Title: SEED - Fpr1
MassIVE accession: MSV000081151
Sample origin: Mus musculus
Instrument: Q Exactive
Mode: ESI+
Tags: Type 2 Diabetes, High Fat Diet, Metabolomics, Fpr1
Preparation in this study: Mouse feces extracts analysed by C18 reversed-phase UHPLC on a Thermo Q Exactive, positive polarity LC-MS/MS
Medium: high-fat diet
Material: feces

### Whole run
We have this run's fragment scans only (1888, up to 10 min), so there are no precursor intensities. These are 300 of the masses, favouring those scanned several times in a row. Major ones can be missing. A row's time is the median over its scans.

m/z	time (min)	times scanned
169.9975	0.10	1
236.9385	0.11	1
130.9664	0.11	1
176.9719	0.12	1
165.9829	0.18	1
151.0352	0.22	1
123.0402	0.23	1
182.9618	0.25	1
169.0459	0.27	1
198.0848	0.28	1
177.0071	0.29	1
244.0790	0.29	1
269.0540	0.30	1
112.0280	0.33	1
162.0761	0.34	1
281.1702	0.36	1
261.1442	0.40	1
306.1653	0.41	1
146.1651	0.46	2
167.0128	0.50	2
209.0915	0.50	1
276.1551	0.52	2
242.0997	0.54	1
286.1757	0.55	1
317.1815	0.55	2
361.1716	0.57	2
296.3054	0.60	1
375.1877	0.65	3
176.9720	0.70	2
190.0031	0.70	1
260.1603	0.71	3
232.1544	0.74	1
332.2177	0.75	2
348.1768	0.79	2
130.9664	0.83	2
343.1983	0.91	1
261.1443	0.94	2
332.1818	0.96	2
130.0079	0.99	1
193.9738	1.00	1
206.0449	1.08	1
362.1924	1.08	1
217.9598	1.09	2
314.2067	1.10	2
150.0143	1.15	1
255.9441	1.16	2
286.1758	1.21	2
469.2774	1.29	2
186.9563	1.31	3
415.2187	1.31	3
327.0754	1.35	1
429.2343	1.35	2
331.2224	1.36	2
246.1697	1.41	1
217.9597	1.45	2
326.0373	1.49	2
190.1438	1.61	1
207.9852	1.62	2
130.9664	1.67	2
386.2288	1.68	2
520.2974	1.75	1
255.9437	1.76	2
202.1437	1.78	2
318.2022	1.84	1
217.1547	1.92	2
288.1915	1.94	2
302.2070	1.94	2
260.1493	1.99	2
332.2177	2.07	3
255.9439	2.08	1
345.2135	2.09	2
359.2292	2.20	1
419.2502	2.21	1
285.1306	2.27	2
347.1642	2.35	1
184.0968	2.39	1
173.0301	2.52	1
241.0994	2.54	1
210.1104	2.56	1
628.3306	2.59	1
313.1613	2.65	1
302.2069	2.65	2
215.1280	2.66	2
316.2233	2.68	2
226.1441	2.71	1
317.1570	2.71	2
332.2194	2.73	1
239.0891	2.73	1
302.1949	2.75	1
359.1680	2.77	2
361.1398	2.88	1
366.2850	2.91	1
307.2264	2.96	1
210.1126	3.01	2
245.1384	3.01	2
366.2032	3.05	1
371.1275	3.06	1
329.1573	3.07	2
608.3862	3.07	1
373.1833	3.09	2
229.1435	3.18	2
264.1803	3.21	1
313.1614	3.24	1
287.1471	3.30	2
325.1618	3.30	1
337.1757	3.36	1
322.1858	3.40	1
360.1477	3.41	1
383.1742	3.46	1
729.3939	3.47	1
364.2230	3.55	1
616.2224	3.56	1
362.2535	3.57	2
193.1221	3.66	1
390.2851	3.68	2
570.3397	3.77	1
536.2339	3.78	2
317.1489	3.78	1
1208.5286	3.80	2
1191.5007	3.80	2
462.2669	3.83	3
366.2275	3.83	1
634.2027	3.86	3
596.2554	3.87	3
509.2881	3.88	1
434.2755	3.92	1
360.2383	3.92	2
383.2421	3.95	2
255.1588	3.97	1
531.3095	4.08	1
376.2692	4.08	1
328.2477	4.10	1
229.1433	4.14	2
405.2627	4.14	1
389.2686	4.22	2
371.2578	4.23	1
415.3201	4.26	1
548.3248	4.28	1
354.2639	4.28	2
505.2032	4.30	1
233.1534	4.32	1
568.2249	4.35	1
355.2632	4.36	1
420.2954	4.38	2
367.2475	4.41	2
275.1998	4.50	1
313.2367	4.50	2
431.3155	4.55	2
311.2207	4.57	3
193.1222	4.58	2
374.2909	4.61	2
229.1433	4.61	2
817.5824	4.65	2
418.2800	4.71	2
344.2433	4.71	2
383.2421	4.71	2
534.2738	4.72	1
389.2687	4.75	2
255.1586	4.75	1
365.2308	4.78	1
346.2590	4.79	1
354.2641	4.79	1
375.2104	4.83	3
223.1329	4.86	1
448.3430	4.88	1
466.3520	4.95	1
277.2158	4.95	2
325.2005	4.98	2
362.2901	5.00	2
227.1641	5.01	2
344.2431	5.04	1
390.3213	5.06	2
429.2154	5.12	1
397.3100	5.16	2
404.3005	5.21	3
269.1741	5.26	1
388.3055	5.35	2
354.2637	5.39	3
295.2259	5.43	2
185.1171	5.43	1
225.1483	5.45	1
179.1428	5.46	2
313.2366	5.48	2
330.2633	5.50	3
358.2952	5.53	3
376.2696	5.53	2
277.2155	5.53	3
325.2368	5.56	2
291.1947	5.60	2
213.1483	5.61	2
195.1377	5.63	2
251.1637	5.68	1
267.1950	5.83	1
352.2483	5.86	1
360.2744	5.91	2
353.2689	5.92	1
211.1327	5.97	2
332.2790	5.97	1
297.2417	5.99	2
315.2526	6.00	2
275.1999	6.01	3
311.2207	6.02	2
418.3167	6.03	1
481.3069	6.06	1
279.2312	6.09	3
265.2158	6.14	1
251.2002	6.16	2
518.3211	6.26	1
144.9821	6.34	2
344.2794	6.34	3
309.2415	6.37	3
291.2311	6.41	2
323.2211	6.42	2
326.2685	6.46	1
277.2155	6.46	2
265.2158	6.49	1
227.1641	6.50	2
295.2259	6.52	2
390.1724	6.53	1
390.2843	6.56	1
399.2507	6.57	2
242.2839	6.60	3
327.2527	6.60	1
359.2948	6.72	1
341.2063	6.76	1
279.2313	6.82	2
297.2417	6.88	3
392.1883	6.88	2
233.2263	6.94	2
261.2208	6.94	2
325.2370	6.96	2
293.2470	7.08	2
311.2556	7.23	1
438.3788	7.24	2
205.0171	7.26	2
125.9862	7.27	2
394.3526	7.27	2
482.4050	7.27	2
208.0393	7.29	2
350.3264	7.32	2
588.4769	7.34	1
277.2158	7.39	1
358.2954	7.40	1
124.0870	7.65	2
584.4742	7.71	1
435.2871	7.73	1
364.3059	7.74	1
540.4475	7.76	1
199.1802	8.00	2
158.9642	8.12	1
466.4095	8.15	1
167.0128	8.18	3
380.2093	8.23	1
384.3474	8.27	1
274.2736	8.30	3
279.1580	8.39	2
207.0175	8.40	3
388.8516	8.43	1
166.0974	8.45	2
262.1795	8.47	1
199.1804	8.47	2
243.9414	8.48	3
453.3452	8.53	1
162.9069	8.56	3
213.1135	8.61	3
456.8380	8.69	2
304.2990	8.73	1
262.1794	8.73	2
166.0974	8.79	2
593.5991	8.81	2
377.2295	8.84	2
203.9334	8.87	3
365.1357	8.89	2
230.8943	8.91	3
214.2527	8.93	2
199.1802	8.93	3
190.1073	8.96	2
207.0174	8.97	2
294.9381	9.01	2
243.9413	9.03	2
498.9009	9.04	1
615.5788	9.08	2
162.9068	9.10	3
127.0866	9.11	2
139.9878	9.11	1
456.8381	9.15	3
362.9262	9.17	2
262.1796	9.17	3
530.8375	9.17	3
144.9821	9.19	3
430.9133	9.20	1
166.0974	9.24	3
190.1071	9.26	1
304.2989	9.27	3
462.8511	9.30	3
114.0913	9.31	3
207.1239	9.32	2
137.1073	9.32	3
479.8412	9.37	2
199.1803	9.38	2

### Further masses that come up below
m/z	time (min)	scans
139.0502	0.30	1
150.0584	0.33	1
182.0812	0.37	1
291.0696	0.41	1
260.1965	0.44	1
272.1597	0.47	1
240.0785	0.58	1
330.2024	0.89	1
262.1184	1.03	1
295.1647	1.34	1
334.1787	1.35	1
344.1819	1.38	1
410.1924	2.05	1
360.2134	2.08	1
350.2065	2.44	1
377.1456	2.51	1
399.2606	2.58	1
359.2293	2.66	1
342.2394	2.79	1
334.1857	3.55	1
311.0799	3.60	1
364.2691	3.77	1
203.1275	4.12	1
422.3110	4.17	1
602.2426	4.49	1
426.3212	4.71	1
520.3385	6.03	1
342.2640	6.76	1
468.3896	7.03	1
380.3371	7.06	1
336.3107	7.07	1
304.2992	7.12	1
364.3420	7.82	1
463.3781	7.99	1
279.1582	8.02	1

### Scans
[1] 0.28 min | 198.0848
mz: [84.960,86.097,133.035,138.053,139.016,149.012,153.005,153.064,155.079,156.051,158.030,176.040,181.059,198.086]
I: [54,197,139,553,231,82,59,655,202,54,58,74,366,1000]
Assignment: Tentatively Citrulline, NC(=O)NCCCC(N)C(=O)O (C6H13N3O3, [M+Na]+). (p = 0.61). Likely class: Carboxylic acids and derivatives.
Peaks:
- 198.086 = precursor
- 181.059 = C6H10N2NaO3+ (NH3 lost)
- 155.079 = C5H12N2NaO2+ (HNCO lost)
- 153.064 = C5H10N2NaO2+ (CH3NO lost)
- 138.053 = C5H9NNaO2+ (CH4N2O lost)
- 86.097 = C5H12N+
Chance of each structure for C6H13N3O3 [M+Na]+:
- Citrulline, NC(=O)NCCCC(N)C(=O)O (61%)
- none of these (39%)

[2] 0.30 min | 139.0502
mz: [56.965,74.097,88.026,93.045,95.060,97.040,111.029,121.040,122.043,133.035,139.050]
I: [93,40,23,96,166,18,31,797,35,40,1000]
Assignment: [M+H]+ of Urocanic acid (C6H6N2O2); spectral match. O=C(O)C=Cc1c[nH]cn1. (Azoles).
Peaks:
- 139.050 = precursor
- 121.040 = C6H5N2O+ (H2O lost)
- 97.040 = C4H5N2O+ (C2H2O lost)
- 95.060 = C5H7N2+ (CO2 lost)
- 93.045 = C5H5N2+ (CH2O2 lost)

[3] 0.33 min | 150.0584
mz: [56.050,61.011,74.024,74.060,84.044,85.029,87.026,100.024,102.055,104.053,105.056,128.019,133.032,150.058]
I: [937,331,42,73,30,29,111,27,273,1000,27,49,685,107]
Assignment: Neutral formula C5H11NO2S ([M+H]+); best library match Methionine, SMILES CSCCC(N)C(=O)O. (Organic acids and derivatives / Carboxylic acids and derivatives).
Peaks:
- 150.058 = precursor
- 133.032 = C5H9O2S+ (NH3 lost)
- 104.053 = C4H10NS+ (CH2O2 lost)
- 102.055 = C4H8NO2+ (CH4S lost)
- 87.026 = C4H7S+ (CH5NO2 lost)
- 85.029 = C4H5O2+
- 84.044 = C4H6NO+
- 74.060 = C3H8NO+ (C2H4OS lost)
- 74.024 = C2H4NO2+ (C3H8S lost)
- 61.011 = C2H5S+ (C3H7NO2 lost)
- 56.050 = C3H6N+ (C2H6O2S lost)

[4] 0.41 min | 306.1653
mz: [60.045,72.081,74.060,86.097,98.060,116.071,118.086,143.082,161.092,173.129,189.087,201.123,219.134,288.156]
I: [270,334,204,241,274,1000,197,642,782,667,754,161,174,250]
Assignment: [M+H]+ of C12H23N3O6; a weak lead is Ser-Thr-Val, CC(C)C(NC(=O)C(NC(=O)C(N)CO)C(C)O)C(=O)O or something close to it. (p = 0.52).
Peaks:
- 288.156 = C12H22N3O5+ (H2O lost)
- 219.134 = C9H19N2O4+ (C3H5NO2 lost)
- 201.123 = C9H17N2O3+
- 189.087 = C7H13N2O4+
- 173.129 = C8H17N2O2+
- 161.092 = C6H13N2O3+
- 143.082 = C6H11N2O2+
- 118.086 = C5H12NO2+
- 116.071 = C5H10NO2+
- 98.060 = C5H8NO+
- 86.097 = C5H12N+
- 74.060 = C3H8NO+
- 72.081 = C4H10N+
- 60.045 = C2H6NO+
Chance of each structure for C12H23N3O6 [M+H]+:
- Ser-Thr-Val, CC(C)C(NC(=O)C(NC(=O)C(N)CO)C(C)O)C(=O)O (36%)
- none of these (64%)

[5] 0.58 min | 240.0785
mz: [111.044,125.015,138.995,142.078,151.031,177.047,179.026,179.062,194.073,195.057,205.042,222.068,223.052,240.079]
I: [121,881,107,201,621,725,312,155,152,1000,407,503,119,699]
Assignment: [M+H]+ of C12H14ClNO2, probably Hydroxynorketamine, NC1(c2ccccc2Cl)CCCC(O)C1=O. (p = 0.71). Likely class: Benzene and substituted derivatives.
Peaks:
- 240.079 = precursor
- 223.052 = C12H12ClO2+ (NH3 lost)
- 222.068 = C12H13ClNO+ (H2O lost)
- 205.042 = C12H10ClO+ (H2O + NH3 lost)
- 195.057 = C11H12ClO+ (CH3NO lost)
- 194.073 = C11H13ClN+ (CH2O2 lost)
- 179.062 = C11H12Cl+ (CH3NO2 lost)
- 179.026 = C10H8ClO+ (C2H7NO lost)
- 177.047 = C11H10Cl+ (CH5NO2 lost)
- 151.031 = C9H8Cl+ (C3H7NO2 lost)
- 142.078 = C11H10+•
- 138.995 = C7H4ClO+
- 125.015 = C7H6Cl+ chlorobenzyl
- 111.044 = C6H7O2+
Chance of each structure for C12H14ClNO2 [M+H]+:
- Hydroxynorketamine, NC1(c2ccccc2Cl)CCCC(O)C1=O (71%)
- 2-amino-2-(2-chlorophenyl)-5-hydroxycyclohexan-1-one, NC1(c2ccccc2Cl)CCC(O)CC1=O (5%)
- none of these (24%)

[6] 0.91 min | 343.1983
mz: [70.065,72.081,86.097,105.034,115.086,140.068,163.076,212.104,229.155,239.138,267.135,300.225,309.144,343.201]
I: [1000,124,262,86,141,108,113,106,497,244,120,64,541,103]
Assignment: [M+H]+ of C15H26N4O5; a weak lead is Asn-Pro-Ile, CCC(C)C(NC(=O)C1CCCN1C(=O)C(N)CC(N)=O)C(=O)O or something close to it. (p = 0.52).
Peaks:
- 343.201 = precursor
- 267.135 = C13H19N2O4+ (C2H8N2O lost)
- 229.155 = C11H21N2O3+
- 212.104 = C9H14N3O3+
- 163.076 = C10H11O2+
- 115.086 = C5H11N2O+
- 105.034 = C7H5O+
- 86.097 = C5H12N+
- 72.081 = C4H10N+
- 70.065 = C4H8N+
Chance of each structure for C15H26N4O5 [M+H]+:
- Asn-Pro-Ile, CCC(C)C(NC(=O)C1CCCN1C(=O)C(N)CC(N)=O)C(=O)O (13%)
- Asn-Pro-Leu, CC(C)CC(NC(=O)C1CCCN1C(=O)C(N)CC(N)=O)C(=O)O (8%)
- none of these (79%)

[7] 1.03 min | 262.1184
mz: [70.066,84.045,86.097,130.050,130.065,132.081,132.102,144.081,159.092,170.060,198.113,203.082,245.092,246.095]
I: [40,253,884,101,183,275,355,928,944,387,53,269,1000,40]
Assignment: C13H15N3O3, [M+H]+: Trp-gly or an isomer (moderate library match). NC(Cc1c[nH]c2ccccc12)C(=O)NCC(=O)O. Compound class: Organic acids and derivatives > Carboxylic acids and derivatives.
Peaks:
- 245.092 = C13H13N2O3+ (NH3 lost)
- 203.082 = C11H11N2O2+ (C2H5NO lost)
- 170.060 = C11H8NO+ (C2H8N2O2 lost)
- 159.092 = C10H11N2+
- 144.081 = C10H10N+
- 132.081 = C9H10N+
- 130.065 = C9H8N+

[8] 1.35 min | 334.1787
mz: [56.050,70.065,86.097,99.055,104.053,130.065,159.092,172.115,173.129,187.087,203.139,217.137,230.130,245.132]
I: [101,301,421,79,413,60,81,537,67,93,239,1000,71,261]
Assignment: [M+H]+ of C14H27N3O4S; a weak lead is Met-Leu-Ala, CSCCC(N)C(=O)NC(CC(C)C)C(=O)NC(C)C(=O)O or something close to it. (p = 0.51).
Peaks:
- 245.132 = C11H21N2O2S+ (C3H7NO2 lost)
- 230.130 = C13H16N3O+
- 217.137 = C10H21N2OS+
- 203.139 = C9H19N2O3+
- 187.087 = C11H11N2O+
- 173.129 = C8H17N2O2+
- 172.115 = C9H18NS+
- 159.092 = C10H11N2+
- 130.065 = C9H8N+
- 104.053 = C4H10NS+
- 99.055 = C4H7N2O+
- 86.097 = C5H12N+
- 70.065 = C4H8N+
- 56.050 = C3H6N+
Chance of each structure for C14H27N3O4S [M+H]+:
- Met-Leu-Ala, CSCCC(N)C(=O)NC(CC(C)C)C(=O)NC(C)C(=O)O (13%)
- Met-Ile-Ala, CCC(C)C(NC(=O)C(N)CCSC)C(=O)NC(C)C(=O)O (9%)
- none of these (78%)

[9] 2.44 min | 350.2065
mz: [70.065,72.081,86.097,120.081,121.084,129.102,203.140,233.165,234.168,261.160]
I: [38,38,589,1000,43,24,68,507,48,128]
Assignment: [M+H]+ of C18H27N3O4; a weak lead is Phe-Ile-Ala, CCC(C)C(NC(=O)C(N)Cc1ccccc1)C(=O)NC(C)C(=O)O or something close to it. (p = 0.52). Likely class: Polypeptides.
Peaks:
- 261.160 = C15H21N2O2+ (C3H7NO2 lost)
- 233.165 = C14H21N2O+
- 203.140 = C9H19N2O3+
- 120.081 = C8H10N+
- 86.097 = C5H12N+
Chance of each structure for C18H27N3O4 [M+H]+:
- Phe-Ile-Ala, CCC(C)C(NC(=O)C(N)Cc1ccccc1)C(=O)NC(C)C(=O)O (7%)
- Leu-Phe-Ala, CC(C)CC(N)C(=O)NC(Cc1ccccc1)C(=O)NC(C)C(=O)O (6%)
- Ile-Phe-Ala, CCC(C)C(N)C(=O)NC(Cc1ccccc1)C(=O)NC(C)C(=O)O (4%)
- Phe-Ala-Ile, CCC(C)C(NC(=O)C(C)NC(=O)C(N)Cc1ccccc1)C(=O)O (3%)
- none of these (80%)

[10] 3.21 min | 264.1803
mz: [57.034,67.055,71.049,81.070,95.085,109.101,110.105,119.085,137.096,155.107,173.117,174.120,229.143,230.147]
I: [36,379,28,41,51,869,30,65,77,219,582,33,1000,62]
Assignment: A weak lead: MG 9:1;O, C12H22O5, [M+NH4]+. (p = 0.56).
Peaks:
- 229.143 = C12H21O4+ (H2O + NH3 lost)
- 173.117 = C9H17O3+ (C3H9NO2 lost)
- 155.107 = C9H15O2+
- 137.096 = C9H13O+
- 119.085 = C9H11+
- 109.101 = C8H13+
- 95.085 = C7H11+
- 81.070 = C6H9+
- 67.055 = C5H7+

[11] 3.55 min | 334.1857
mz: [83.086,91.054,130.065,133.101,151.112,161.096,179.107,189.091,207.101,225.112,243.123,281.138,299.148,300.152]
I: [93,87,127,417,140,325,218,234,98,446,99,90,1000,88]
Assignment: A weak lead: MG 12:3;O3, C15H24O7, [M+NH4]+. (p = 0.78).
Peaks:
- 299.148 = C15H23O6+ (H2O + NH3 lost)
- 281.138 = C15H21O5+ (2 H2O + NH3 lost)
- 243.123 = C12H19O5+ (C3H9NO2 lost)
- 225.112 = C12H17O4+
- 207.101 = C12H15O3+
- 189.091 = C12H13O2+
- 179.107 = C11H15O2+
- 161.096 = C11H13O+
- 151.112 = C10H15O+
- 133.101 = C10H13+
- 91.054 = C7H7+
- 83.086 = C6H11+

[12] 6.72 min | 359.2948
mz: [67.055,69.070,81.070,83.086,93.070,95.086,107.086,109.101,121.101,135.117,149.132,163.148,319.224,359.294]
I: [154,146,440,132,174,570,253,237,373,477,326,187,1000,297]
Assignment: Tentatively Lithocholic acid, CC(CCC(=O)O)C1CCC2C3CCC4CC(O)CCC4(C)C3CCC12C (C24H40O3, [M+H-H2O]+). (p = 0.58). Likely class: Steroids and steroid derivatives.
Peaks:
- 359.294 = precursor
- 163.148 = C12H19+
- 149.132 = C11H17+
- 135.117 = C10H15+
- 121.101 = C9H13+
- 109.101 = C8H13+
- 107.086 = C8H11+
- 95.086 = C7H11+
- 93.070 = C7H9+
- 83.086 = C6H11+
- 81.070 = C6H9+
- 69.070 = C5H9+
- 67.055 = C5H7+
Chance of each structure for C24H40O3 [M+H-H2O]+:
- Lithocholic acid, CC(CCC(=O)O)C1CCC2C3CCC4CC(O)CCC4(C)C3CCC12C (58%)
- CC(CCC(=O)O)C1CCC2C3CCC4CCCC(O)C4(C)C3CCC12C (4%)
- 7alpha-Hydroxy-5beta-cholan-24-oic Acid, CC(CCC(=O)O)C1CCC2C3C(O)CC4CCCCC4(C)C3CCC12C (3%)
- none of these (35%)

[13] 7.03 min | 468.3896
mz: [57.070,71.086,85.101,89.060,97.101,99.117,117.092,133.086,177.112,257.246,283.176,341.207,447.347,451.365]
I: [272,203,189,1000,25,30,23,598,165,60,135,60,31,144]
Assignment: [M+NH4]+ of C24H50O7; a weak lead is Hexaethylene glycol monododecyl ether, CCCCCCCCCCCCOCCOCCOCCOCCOCCOCCO or something close to it. (p = 0.57). Likely class: Organooxygen compounds.
Peaks:
- 451.365 = C24H51O7+ (NH3 lost)
- 283.176 = C12H27O7+
- 257.246 = C16H33O2+
- 85.101 = C6H13+
- 71.086 = C5H11+
- 57.070 = C4H9+

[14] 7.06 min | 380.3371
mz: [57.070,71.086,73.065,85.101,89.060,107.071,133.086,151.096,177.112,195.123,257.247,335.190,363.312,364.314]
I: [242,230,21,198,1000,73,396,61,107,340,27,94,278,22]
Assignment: Likely 3,6,9,12-Tetraoxatetracosan-1-ol, CCCCCCCCCCCCOCCOCCOCCOCCO or a close isomer (C20H42O5, [M+NH4]+). (p = 0.80). Likely class: Organooxygen compounds.
Peaks:
- 363.312 = C20H43O5+ (NH3 lost)
- 195.123 = C8H19O5+
- 151.096 = C6H15O4+
- 107.071 = C4H11O3+
- 85.101 = C6H13+
- 71.086 = C5H11+
- 57.070 = C4H9+

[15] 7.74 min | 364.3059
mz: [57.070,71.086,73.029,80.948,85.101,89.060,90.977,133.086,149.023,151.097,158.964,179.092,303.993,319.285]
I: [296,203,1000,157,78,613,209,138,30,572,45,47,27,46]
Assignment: Likely 2-[2-(2-dodecoxyethoxy)ethoxy]ethyl formate, CCCCCCCCCCCCOCCOCCOCCOC=O or a close isomer (C19H38O5, [M+NH4]+). (p = 0.72). Likely class: Carboxylic acids and derivatives.
Peaks:
- 319.285 = C18H39O4+ (CH3NO lost)
- 179.092 = C7H15O5+
- 151.097 = C6H15O4+
- 85.101 = C6H13+
- 73.029 = C3H5O2+
- 71.086 = C5H11+
- 57.070 = C4H9+

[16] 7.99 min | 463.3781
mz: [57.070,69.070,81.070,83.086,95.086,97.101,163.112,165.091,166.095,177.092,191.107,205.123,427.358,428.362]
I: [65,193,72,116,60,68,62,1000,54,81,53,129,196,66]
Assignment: [M+H]+ of C29H50O4; a weak lead is Cc1c(C)c2c(c(C)c1O)CCC(C)(CCCC(C)CCCC(C)(O)CCCC(C)(C)O)O2 or something close to it. (p = 0.51). Likely class: Prenol lipids.
Peaks:
- 427.358 = C29H47O2+ (2 H2O lost)
- 205.123 = C13H17O2+
- 191.107 = C12H15O2+
- 177.092 = C11H13O2+
- 165.091 = C10H13O2+
- 163.112 = C11H15O+
- 97.101 = C7H13+
- 95.086 = C7H11+
- 83.086 = C6H11+
- 81.070 = C6H9+
- 69.070 = C5H9+
- 57.070 = C4H9+
Chance of each structure for C29H50O4 [M+H]+:
- Cc1c(C)c2c(c(C)c1O)CCC(C)(CCCC(C)CCCC(C)(O)CCCC(C)(C)O)O2 (15%)
- Cc1c(C)c2c(c(C)c1O)CCC(C)(CCCC(C)CC(O)CC(C)CCCC(C)(C)O)O2 (5%)
- none of these (80%)

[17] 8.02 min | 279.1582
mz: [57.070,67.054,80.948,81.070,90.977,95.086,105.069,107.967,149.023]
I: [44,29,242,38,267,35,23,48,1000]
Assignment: [M+H]+ of C16H22O4; a weak lead is Dibutyl phthalate, CCCCOC(=O)c1ccccc1C(=O)OCCCC or something close to it. (p = 0.63). Likely class: Benzene and substituted derivatives.
Peaks:
- 149.023 = C8H5O3+
- 57.070 = C4H9+

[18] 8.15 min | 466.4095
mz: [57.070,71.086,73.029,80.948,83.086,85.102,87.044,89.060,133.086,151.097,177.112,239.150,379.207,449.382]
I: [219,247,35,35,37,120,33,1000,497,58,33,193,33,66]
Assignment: [M+NH4]+ of C25H52O6; a weak lead is CCCCCCCCCCCCCCCOCCOCCOCCOCCOCCO or something close to it. (p = 0.58). Likely class: Organooxygen compounds.
Peaks:
- 449.382 = C25H53O6+ (NH3 lost)
- 239.150 = C10H23O6+
- 151.097 = C6H15O4+
- 85.102 = C6H13+
- 71.086 = C5H11+
- 57.070 = C4H9+

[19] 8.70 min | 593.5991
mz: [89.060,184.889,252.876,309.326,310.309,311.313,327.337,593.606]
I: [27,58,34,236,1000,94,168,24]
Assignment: Likely CCCCCCCCCCCCCCCCCC(=O)NCCNC(=O)CCCCCCCCCCCCCCCCC or a close isomer (C38H76N2O2, [M+H]+). (p = 0.75). Likely class: Fatty Acyls.
Peaks:
- 327.337 = C20H43N2O+
- 310.309 = C20H40NO+
- 309.326 = C20H41N2+

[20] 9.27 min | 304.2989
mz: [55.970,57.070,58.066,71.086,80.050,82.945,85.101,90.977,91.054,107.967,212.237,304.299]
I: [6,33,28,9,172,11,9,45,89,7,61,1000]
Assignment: [M]+ of C21H38N; a weak lead is Benzododecinium, CCCCCCCCCCCC[N+](C)(C)Cc1ccccc1 or something close to it. (p = 0.54).
Peaks:
- 304.299 = precursor
- 212.237 = C14H30N+ (C7H8 lost)
- 91.054 = C7H7+
- 85.101 = C6H13+
- 80.050 = C5H6N+
- 71.086 = C5H11+
- 58.066 = C3H8N+
- 57.070 = C4H9+

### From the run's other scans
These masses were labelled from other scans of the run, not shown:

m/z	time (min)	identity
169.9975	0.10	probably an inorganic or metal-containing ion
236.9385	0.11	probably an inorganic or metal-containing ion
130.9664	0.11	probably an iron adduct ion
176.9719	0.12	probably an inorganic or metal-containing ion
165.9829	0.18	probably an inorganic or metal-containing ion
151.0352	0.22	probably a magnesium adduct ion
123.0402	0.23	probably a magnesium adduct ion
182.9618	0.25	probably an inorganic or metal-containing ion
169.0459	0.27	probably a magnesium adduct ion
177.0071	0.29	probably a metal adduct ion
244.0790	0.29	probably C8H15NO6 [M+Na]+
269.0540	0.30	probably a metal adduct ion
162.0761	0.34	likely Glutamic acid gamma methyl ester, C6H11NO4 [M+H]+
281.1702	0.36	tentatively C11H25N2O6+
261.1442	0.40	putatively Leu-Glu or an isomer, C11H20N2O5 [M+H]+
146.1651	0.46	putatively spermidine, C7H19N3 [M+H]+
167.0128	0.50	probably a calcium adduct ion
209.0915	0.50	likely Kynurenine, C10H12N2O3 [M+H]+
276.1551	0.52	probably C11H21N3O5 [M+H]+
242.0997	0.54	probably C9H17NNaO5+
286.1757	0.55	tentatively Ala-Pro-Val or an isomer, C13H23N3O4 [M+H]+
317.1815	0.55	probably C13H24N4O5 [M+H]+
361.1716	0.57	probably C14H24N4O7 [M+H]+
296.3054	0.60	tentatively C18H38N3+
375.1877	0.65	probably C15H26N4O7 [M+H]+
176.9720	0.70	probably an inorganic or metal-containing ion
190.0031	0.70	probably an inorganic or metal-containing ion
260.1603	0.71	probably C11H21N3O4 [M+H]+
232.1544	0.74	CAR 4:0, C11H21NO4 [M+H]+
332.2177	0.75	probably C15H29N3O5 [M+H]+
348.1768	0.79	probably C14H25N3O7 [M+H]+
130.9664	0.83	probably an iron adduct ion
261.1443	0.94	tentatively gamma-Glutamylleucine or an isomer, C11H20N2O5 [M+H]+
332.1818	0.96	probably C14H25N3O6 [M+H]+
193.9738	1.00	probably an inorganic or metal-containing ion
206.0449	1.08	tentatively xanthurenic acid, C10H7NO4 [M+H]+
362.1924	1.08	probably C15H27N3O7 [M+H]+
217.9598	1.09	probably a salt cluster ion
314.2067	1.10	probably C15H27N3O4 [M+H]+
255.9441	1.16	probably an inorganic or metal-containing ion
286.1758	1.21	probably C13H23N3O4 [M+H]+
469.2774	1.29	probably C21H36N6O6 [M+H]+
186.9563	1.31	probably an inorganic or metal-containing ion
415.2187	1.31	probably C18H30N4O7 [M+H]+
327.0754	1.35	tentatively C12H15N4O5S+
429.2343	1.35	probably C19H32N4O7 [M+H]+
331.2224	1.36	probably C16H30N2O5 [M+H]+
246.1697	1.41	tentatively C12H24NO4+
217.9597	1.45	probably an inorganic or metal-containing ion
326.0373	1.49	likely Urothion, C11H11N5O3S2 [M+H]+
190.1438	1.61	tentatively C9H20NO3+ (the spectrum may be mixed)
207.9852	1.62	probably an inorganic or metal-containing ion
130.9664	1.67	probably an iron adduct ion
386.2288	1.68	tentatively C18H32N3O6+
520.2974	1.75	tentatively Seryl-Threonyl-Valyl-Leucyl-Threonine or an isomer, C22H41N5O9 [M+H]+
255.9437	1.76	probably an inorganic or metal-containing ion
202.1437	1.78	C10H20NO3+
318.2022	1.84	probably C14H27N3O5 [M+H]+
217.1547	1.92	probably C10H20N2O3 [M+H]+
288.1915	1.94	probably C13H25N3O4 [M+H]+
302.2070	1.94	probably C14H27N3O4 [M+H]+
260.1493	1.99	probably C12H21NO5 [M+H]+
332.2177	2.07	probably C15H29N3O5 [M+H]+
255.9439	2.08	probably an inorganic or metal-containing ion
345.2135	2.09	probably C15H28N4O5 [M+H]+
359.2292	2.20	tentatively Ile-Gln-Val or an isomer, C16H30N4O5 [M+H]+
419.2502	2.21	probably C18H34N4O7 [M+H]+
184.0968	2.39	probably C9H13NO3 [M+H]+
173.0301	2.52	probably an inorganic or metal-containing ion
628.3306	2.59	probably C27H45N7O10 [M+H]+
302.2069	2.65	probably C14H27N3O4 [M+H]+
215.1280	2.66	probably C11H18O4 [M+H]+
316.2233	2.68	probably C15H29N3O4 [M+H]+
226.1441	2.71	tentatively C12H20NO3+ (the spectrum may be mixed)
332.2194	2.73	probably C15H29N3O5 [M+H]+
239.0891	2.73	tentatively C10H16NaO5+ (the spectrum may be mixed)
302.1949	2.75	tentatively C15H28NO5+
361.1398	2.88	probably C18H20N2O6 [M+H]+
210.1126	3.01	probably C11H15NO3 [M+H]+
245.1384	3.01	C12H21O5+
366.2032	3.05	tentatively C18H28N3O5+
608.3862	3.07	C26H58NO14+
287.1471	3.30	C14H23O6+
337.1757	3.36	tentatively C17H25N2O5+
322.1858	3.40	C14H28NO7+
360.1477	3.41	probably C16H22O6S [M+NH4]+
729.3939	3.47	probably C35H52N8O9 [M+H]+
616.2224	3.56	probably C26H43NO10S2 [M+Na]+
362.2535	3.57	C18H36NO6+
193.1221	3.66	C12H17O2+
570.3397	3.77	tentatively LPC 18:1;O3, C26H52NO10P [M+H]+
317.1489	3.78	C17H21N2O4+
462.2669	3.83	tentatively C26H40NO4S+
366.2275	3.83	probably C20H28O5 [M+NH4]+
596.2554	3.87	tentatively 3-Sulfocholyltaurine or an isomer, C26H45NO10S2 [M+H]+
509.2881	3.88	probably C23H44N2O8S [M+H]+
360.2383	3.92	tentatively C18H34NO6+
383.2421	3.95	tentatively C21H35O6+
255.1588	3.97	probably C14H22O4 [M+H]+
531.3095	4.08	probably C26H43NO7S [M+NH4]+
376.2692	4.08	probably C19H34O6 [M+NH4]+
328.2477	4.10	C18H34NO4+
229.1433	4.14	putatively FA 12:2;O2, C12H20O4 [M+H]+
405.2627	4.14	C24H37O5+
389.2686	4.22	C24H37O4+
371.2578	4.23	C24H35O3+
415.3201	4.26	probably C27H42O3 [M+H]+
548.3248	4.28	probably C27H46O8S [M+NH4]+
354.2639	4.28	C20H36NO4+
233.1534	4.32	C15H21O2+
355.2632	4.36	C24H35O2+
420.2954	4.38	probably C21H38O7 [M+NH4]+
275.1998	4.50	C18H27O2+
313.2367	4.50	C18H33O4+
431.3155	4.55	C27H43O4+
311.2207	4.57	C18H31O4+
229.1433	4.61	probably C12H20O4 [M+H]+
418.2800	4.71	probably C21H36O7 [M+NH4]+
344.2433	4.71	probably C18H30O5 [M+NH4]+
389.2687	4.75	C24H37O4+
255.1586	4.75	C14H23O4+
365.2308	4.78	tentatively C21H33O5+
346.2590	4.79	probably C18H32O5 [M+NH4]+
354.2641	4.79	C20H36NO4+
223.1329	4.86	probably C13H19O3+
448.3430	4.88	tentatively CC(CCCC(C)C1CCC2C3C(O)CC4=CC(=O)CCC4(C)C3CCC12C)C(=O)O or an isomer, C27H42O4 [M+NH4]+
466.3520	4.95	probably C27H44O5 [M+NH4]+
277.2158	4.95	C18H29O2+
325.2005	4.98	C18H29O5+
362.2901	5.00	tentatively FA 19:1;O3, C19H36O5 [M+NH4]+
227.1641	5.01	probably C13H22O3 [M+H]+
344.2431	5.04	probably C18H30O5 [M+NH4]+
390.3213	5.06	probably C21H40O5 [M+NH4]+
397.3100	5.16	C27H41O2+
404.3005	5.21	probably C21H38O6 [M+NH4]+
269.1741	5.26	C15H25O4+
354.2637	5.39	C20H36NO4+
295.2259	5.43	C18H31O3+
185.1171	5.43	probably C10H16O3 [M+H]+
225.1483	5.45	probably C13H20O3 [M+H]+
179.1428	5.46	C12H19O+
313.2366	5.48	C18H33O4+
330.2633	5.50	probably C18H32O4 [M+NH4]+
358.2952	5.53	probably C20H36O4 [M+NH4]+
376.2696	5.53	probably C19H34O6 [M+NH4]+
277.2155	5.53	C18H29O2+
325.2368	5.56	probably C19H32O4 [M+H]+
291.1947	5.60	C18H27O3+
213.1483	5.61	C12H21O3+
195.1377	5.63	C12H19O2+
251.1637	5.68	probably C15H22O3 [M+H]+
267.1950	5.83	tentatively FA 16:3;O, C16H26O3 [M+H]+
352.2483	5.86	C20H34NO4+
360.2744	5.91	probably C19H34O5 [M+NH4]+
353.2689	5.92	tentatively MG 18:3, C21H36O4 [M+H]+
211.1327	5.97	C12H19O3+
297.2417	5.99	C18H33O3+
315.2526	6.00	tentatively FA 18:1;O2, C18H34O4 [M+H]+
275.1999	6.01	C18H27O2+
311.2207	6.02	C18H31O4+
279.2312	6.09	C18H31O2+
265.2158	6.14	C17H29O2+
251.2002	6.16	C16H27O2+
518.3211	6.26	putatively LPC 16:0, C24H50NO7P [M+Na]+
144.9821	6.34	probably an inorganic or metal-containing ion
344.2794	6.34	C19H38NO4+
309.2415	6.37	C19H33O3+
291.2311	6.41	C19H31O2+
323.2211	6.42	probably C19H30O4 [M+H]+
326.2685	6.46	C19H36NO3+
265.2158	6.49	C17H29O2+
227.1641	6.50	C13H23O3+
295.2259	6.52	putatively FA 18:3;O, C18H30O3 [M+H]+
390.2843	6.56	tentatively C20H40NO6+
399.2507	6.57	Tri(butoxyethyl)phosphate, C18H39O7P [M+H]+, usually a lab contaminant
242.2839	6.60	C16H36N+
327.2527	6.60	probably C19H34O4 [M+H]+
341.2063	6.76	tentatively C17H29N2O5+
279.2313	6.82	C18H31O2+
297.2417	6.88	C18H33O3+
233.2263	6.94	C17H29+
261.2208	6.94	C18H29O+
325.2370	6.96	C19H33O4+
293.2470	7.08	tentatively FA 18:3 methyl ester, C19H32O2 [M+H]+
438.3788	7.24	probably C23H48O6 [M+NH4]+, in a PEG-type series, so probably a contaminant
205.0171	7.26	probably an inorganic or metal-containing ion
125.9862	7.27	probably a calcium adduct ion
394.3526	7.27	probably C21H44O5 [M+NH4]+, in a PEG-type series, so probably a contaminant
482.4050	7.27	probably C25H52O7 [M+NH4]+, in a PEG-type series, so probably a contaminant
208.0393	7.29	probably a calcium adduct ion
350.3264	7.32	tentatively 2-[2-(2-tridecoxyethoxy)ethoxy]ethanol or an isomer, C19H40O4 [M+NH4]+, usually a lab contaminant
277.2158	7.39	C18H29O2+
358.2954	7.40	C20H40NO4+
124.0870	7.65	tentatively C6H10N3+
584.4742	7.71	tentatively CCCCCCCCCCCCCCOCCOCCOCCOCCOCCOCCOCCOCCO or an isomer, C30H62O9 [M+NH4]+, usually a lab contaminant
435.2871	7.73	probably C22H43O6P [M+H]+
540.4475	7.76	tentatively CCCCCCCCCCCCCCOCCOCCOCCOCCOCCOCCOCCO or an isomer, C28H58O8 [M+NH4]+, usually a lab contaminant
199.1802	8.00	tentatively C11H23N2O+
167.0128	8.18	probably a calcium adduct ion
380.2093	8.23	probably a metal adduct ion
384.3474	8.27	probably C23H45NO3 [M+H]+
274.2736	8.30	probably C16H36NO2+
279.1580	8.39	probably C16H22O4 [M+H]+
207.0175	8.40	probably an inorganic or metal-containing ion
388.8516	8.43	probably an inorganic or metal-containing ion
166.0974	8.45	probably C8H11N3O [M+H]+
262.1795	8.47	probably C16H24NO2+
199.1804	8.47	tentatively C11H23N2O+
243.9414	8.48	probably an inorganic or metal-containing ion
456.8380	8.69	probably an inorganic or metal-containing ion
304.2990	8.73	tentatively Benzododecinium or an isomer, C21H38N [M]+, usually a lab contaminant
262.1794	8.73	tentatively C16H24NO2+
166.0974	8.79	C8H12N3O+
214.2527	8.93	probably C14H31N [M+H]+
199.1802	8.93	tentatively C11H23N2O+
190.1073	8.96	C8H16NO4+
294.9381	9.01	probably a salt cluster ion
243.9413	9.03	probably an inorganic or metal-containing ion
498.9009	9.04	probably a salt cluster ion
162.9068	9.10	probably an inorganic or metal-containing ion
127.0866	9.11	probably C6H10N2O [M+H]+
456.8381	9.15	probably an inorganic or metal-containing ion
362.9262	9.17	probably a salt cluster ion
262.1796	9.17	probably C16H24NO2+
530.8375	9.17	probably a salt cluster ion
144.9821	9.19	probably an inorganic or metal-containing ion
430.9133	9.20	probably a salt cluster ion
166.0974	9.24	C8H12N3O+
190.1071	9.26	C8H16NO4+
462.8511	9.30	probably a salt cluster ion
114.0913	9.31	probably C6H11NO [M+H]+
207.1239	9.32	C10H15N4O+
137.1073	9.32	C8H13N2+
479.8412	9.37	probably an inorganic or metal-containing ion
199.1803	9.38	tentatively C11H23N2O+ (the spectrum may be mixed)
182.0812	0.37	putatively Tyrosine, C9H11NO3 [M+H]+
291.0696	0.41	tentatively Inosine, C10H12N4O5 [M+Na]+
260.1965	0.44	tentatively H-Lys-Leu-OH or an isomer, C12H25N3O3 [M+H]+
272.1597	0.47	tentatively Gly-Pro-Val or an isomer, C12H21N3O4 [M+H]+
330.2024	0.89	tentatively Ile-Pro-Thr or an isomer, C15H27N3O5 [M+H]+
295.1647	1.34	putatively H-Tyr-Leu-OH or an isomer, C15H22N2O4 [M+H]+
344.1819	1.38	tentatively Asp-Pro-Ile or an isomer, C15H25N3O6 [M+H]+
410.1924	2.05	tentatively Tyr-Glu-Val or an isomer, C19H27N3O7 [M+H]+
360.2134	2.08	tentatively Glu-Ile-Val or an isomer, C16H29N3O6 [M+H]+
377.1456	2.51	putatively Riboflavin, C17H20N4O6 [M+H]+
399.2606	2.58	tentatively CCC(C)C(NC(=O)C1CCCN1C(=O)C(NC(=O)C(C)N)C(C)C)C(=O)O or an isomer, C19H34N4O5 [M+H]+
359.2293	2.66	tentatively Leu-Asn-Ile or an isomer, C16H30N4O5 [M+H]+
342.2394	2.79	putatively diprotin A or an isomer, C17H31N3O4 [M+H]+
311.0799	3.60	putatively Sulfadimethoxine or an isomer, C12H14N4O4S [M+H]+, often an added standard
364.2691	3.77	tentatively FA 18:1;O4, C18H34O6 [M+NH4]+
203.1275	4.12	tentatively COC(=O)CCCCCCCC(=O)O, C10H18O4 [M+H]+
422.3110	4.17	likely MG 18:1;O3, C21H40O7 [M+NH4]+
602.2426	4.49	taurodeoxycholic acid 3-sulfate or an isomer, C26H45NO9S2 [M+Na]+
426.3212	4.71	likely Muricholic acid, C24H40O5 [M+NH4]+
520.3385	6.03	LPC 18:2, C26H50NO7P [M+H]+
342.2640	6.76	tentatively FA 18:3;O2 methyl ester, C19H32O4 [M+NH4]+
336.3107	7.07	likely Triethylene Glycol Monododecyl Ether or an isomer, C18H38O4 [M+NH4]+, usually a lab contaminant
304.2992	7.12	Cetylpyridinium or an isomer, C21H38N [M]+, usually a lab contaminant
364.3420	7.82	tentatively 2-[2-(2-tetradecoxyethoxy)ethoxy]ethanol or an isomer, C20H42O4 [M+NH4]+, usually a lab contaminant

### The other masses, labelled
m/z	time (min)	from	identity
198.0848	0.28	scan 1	tentatively Citrulline, C6H13N3O3 [M+Na]+
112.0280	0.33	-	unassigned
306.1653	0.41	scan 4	tentatively Ser-Thr-Val or an isomer, C12H23N3O6 [M+H]+
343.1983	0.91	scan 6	tentatively Asn-Pro-Ile or an isomer, C15H26N4O5 [M+H]+
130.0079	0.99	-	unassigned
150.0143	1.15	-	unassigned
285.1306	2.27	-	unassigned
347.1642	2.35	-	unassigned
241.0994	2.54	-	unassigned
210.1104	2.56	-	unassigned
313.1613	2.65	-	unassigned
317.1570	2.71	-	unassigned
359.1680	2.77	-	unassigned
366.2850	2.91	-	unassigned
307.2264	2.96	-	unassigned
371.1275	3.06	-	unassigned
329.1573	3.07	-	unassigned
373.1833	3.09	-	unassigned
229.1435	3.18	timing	probably [M+H-H2O]+ of the molecule that gives 264.1803 (tentatively MG 9:1;O)
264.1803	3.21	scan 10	tentatively MG 9:1;O, C12H22O5 [M+NH4]+
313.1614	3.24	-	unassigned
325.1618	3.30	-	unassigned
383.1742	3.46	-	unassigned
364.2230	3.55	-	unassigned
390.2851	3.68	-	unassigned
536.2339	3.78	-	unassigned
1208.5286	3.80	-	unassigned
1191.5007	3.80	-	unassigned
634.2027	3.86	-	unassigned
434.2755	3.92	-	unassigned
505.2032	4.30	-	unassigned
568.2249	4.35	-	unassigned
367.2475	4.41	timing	probably [M+H-2H2O]+ of the molecule that gives 420.2954 (C21H38O7)
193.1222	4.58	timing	probably [M+H-2H2O]+ of the molecule that gives 229.1433 (C12H20O4)
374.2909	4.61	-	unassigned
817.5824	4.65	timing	probably [2M+H]+ of the molecule that gives 426.3212 (likely Muricholic acid)
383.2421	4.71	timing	probably [M+H-H2O]+ of the molecule that gives 418.2800 (C21H36O7)
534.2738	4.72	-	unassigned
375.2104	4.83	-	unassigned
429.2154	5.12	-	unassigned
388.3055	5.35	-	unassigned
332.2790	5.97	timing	probably [M+NH4]+ of the molecule that gives 315.2526 (tentatively FA 18:1;O2)
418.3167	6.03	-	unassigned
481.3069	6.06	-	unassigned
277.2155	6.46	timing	probably [M+H-H2O]+ of the molecule that gives 295.2259 (putatively FA 18:3;O)
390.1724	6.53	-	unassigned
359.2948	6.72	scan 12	tentatively Lithocholic acid, C24H40O3 [M+H-H2O]+
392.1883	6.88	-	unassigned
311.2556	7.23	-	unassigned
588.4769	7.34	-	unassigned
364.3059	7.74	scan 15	likely 2-[2-(2-dodecoxyethoxy)ethoxy]ethyl formate or an isomer, C19H38O5 [M+NH4]+, usually a lab contaminant
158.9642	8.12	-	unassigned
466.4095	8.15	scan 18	tentatively CCCCCCCCCCCCCCCOCCOCCOCCOCCOCCO or an isomer, C25H52O6 [M+NH4]+, usually a lab contaminant
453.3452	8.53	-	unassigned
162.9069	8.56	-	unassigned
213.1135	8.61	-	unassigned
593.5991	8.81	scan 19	likely CCCCCCCCCCCCCCCCCC(=O)NCCNC(=O)CCCCCCCCCCCCCCCCC or an isomer, C38H76N2O2 [M+H]+, usually a lab contaminant
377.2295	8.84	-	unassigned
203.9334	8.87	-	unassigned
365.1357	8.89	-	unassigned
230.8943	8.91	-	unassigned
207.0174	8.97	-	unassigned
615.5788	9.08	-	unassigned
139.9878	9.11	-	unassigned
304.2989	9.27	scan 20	tentatively Benzododecinium or an isomer, C21H38N [M]+, usually a lab contaminant
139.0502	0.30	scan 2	putatively Urocanic acid, C6H6N2O2 [M+H]+
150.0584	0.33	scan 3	putatively Methionine, C5H11NO2S [M+H]+
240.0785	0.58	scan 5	likely Hydroxynorketamine, C12H14ClNO2 [M+H]+
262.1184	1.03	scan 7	tentatively Trp-gly or an isomer, C13H15N3O3 [M+H]+
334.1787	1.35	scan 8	tentatively Met-Leu-Ala or an isomer, C14H27N3O4S [M+H]+
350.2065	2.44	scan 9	tentatively Phe-Ile-Ala or an isomer, C18H27N3O4 [M+H]+
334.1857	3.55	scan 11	tentatively MG 12:3;O3, C15H24O7 [M+NH4]+
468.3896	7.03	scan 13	tentatively Hexaethylene glycol monododecyl ether or an isomer, C24H50O7 [M+NH4]+, usually a lab contaminant
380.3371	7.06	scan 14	likely 3,6,9,12-Tetraoxatetracosan-1-ol or an isomer, C20H42O5 [M+NH4]+, usually a lab contaminant
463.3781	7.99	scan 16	tentatively Cc1c(C)c2c(c(C)c1O)CCC(C)(CCCC(C)CCCC(C)(O)CCCC(C)(C)O)O2 or an isomer, C29H50O4 [M+H]+
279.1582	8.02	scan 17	tentatively Dibutyl phthalate or an isomer, C16H22O4 [M+H]+, usually a lab contaminant

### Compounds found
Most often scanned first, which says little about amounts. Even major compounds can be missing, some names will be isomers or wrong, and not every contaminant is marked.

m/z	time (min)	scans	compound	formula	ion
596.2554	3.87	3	tentatively 3-Sulfocholyltaurine or an isomer	C26H45NO10S2	[M+H]+
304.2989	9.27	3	tentatively Benzododecinium or an isomer, usually a lab contaminant	C21H38N	[M]+
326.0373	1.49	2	likely Urothion	C11H11N5O3S2	[M+H]+
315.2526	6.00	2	tentatively FA 18:1;O2	C18H34O4	[M+H]+
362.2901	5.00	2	tentatively FA 19:1;O3	C19H36O5	[M+NH4]+
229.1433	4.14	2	putatively FA 12:2;O2	C12H20O4	[M+H]+
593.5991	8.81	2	likely CCCCCCCCCCCCCCCCCC(=O)NCCNC(=O)CCCCCCCCCCCCCCCCC or an isomer, usually a lab contaminant	C38H76N2O2	[M+H]+
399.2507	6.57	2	Tri(butoxyethyl)phosphate, usually a lab contaminant	C18H39O7P	[M+H]+
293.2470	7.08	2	tentatively FA 18:3 methyl ester	C19H32O2	[M+H]+
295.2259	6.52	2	putatively FA 18:3;O	C18H30O3	[M+H]+
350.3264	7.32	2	tentatively 2-[2-(2-tridecoxyethoxy)ethoxy]ethanol or an isomer, usually a lab contaminant	C19H40O4	[M+NH4]+
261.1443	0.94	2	tentatively gamma-Glutamylleucine or an isomer	C11H20N2O5	[M+H]+
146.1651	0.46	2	putatively spermidine	C7H19N3	[M+H]+
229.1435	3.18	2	tentatively MG 9:1;O	C12H22O5	probably [M+H-H2O]+
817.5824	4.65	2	likely Muricholic acid	C24H40O5	probably [2M+H]+
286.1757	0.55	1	tentatively Ala-Pro-Val or an isomer	C13H23N3O4	[M+H]+
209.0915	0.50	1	likely Kynurenine	C10H12N2O3	[M+H]+
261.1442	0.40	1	putatively Leu-Glu or an isomer	C11H20N2O5	[M+H]+
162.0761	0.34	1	likely Glutamic acid gamma methyl ester	C6H11NO4	[M+H]+
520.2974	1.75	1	tentatively Seryl-Threonyl-Valyl-Leucyl-Threonine or an isomer	C22H41N5O9	[M+H]+
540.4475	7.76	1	tentatively CCCCCCCCCCCCCCOCCOCCOCCOCCOCCOCCOCCO or an isomer, usually a lab contaminant	C28H58O8	[M+NH4]+
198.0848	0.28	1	tentatively Citrulline	C6H13N3O3	[M+Na]+
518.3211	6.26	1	putatively LPC 16:0	C24H50NO7P	[M+Na]+
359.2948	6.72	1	tentatively Lithocholic acid	C24H40O3	[M+H-H2O]+
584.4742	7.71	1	tentatively CCCCCCCCCCCCCCOCCOCCOCCOCCOCCOCCOCCOCCO or an isomer, usually a lab contaminant	C30H62O9	[M+NH4]+
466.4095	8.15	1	tentatively CCCCCCCCCCCCCCCOCCOCCOCCOCCOCCO or an isomer, usually a lab contaminant	C25H52O6	[M+NH4]+
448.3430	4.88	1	tentatively CC(CCCC(C)C1CCC2C3C(O)CC4=CC(=O)CCC4(C)C3CCC12C)C(=O)O or an isomer	C27H42O4	[M+NH4]+
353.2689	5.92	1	tentatively MG 18:3	C21H36O4	[M+H]+
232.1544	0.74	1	CAR 4:0	C11H21NO4	[M+H]+
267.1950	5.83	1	tentatively FA 16:3;O	C16H26O3	[M+H]+
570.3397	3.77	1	tentatively LPC 18:1;O3	C26H52NO10P	[M+H]+
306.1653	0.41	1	tentatively Ser-Thr-Val or an isomer	C12H23N3O6	[M+H]+
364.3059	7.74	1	likely 2-[2-(2-dodecoxyethoxy)ethoxy]ethyl formate or an isomer, usually a lab contaminant	C19H38O5	[M+NH4]+
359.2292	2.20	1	tentatively Ile-Gln-Val or an isomer	C16H30N4O5	[M+H]+
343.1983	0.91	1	tentatively Asn-Pro-Ile or an isomer	C15H26N4O5	[M+H]+
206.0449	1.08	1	tentatively xanthurenic acid	C10H7NO4	[M+H]+
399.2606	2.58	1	tentatively CCC(C)C(NC(=O)C1CCCN1C(=O)C(NC(=O)C(C)N)C(C)C)C(=O)O or an isomer	C19H34N4O5	[M+H]+
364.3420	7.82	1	tentatively 2-[2-(2-tetradecoxyethoxy)ethoxy]ethanol or an isomer, usually a lab contaminant	C20H42O4	[M+NH4]+
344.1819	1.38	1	tentatively Asp-Pro-Ile or an isomer	C15H25N3O6	[M+H]+
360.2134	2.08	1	tentatively Glu-Ile-Val or an isomer	C16H29N3O6	[M+H]+
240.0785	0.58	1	likely Hydroxynorketamine	C12H14ClNO2	[M+H]+
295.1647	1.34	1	putatively H-Tyr-Leu-OH or an isomer	C15H22N2O4	[M+H]+
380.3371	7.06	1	likely 3,6,9,12-Tetraoxatetracosan-1-ol or an isomer, usually a lab contaminant	C20H42O5	[M+NH4]+
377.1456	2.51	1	putatively Riboflavin	C17H20N4O6	[M+H]+
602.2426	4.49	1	taurodeoxycholic acid 3-sulfate or an isomer	C26H45NO9S2	[M+Na]+
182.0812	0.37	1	putatively Tyrosine	C9H11NO3	[M+H]+
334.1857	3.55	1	tentatively MG 12:3;O3	C15H24O7	[M+NH4]+
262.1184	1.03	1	tentatively Trp-gly or an isomer	C13H15N3O3	[M+H]+
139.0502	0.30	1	putatively Urocanic acid	C6H6N2O2	[M+H]+
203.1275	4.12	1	tentatively COC(=O)CCCCCCCC(=O)O	C10H18O4	[M+H]+
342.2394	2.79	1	putatively diprotin A or an isomer	C17H31N3O4	[M+H]+
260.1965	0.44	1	tentatively H-Lys-Leu-OH or an isomer	C12H25N3O3	[M+H]+
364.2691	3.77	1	tentatively FA 18:1;O4	C18H34O6	[M+NH4]+
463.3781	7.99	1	tentatively Cc1c(C)c2c(c(C)c1O)CCC(C)(CCCC(C)CCCC(C)(O)CCCC(C)(C)O)O2 or an isomer	C29H50O4	[M+H]+
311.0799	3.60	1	putatively Sulfadimethoxine or an isomer, often an added standard	C12H14N4O4S	[M+H]+
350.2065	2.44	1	tentatively Phe-Ile-Ala or an isomer	C18H27N3O4	[M+H]+
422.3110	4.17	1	likely MG 18:1;O3	C21H40O7	[M+NH4]+
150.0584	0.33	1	putatively Methionine	C5H11NO2S	[M+H]+
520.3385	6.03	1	LPC 18:2	C26H50NO7P	[M+H]+
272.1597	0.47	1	tentatively Gly-Pro-Val or an isomer	C12H21N3O4	[M+H]+
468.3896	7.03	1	tentatively Hexaethylene glycol monododecyl ether or an isomer, usually a lab contaminant	C24H50O7	[M+NH4]+
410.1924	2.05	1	tentatively Tyr-Glu-Val or an isomer	C19H27N3O7	[M+H]+
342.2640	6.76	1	tentatively FA 18:3;O2 methyl ester	C19H32O4	[M+NH4]+
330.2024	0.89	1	tentatively Ile-Pro-Thr or an isomer	C15H27N3O5	[M+H]+
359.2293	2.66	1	tentatively Leu-Asn-Ile or an isomer	C16H30N4O5	[M+H]+
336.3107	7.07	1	likely Triethylene Glycol Monododecyl Ether or an isomer, usually a lab contaminant	C18H38O4	[M+NH4]+
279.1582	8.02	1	tentatively Dibutyl phthalate or an isomer, usually a lab contaminant	C16H22O4	[M+H]+
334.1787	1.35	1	tentatively Met-Leu-Ala or an isomer	C14H27N3O4S	[M+H]+
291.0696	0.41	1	tentatively Inosine	C10H12N4O5	[M+Na]+
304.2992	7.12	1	Cetylpyridinium or an isomer, usually a lab contaminant	C21H38N	[M]+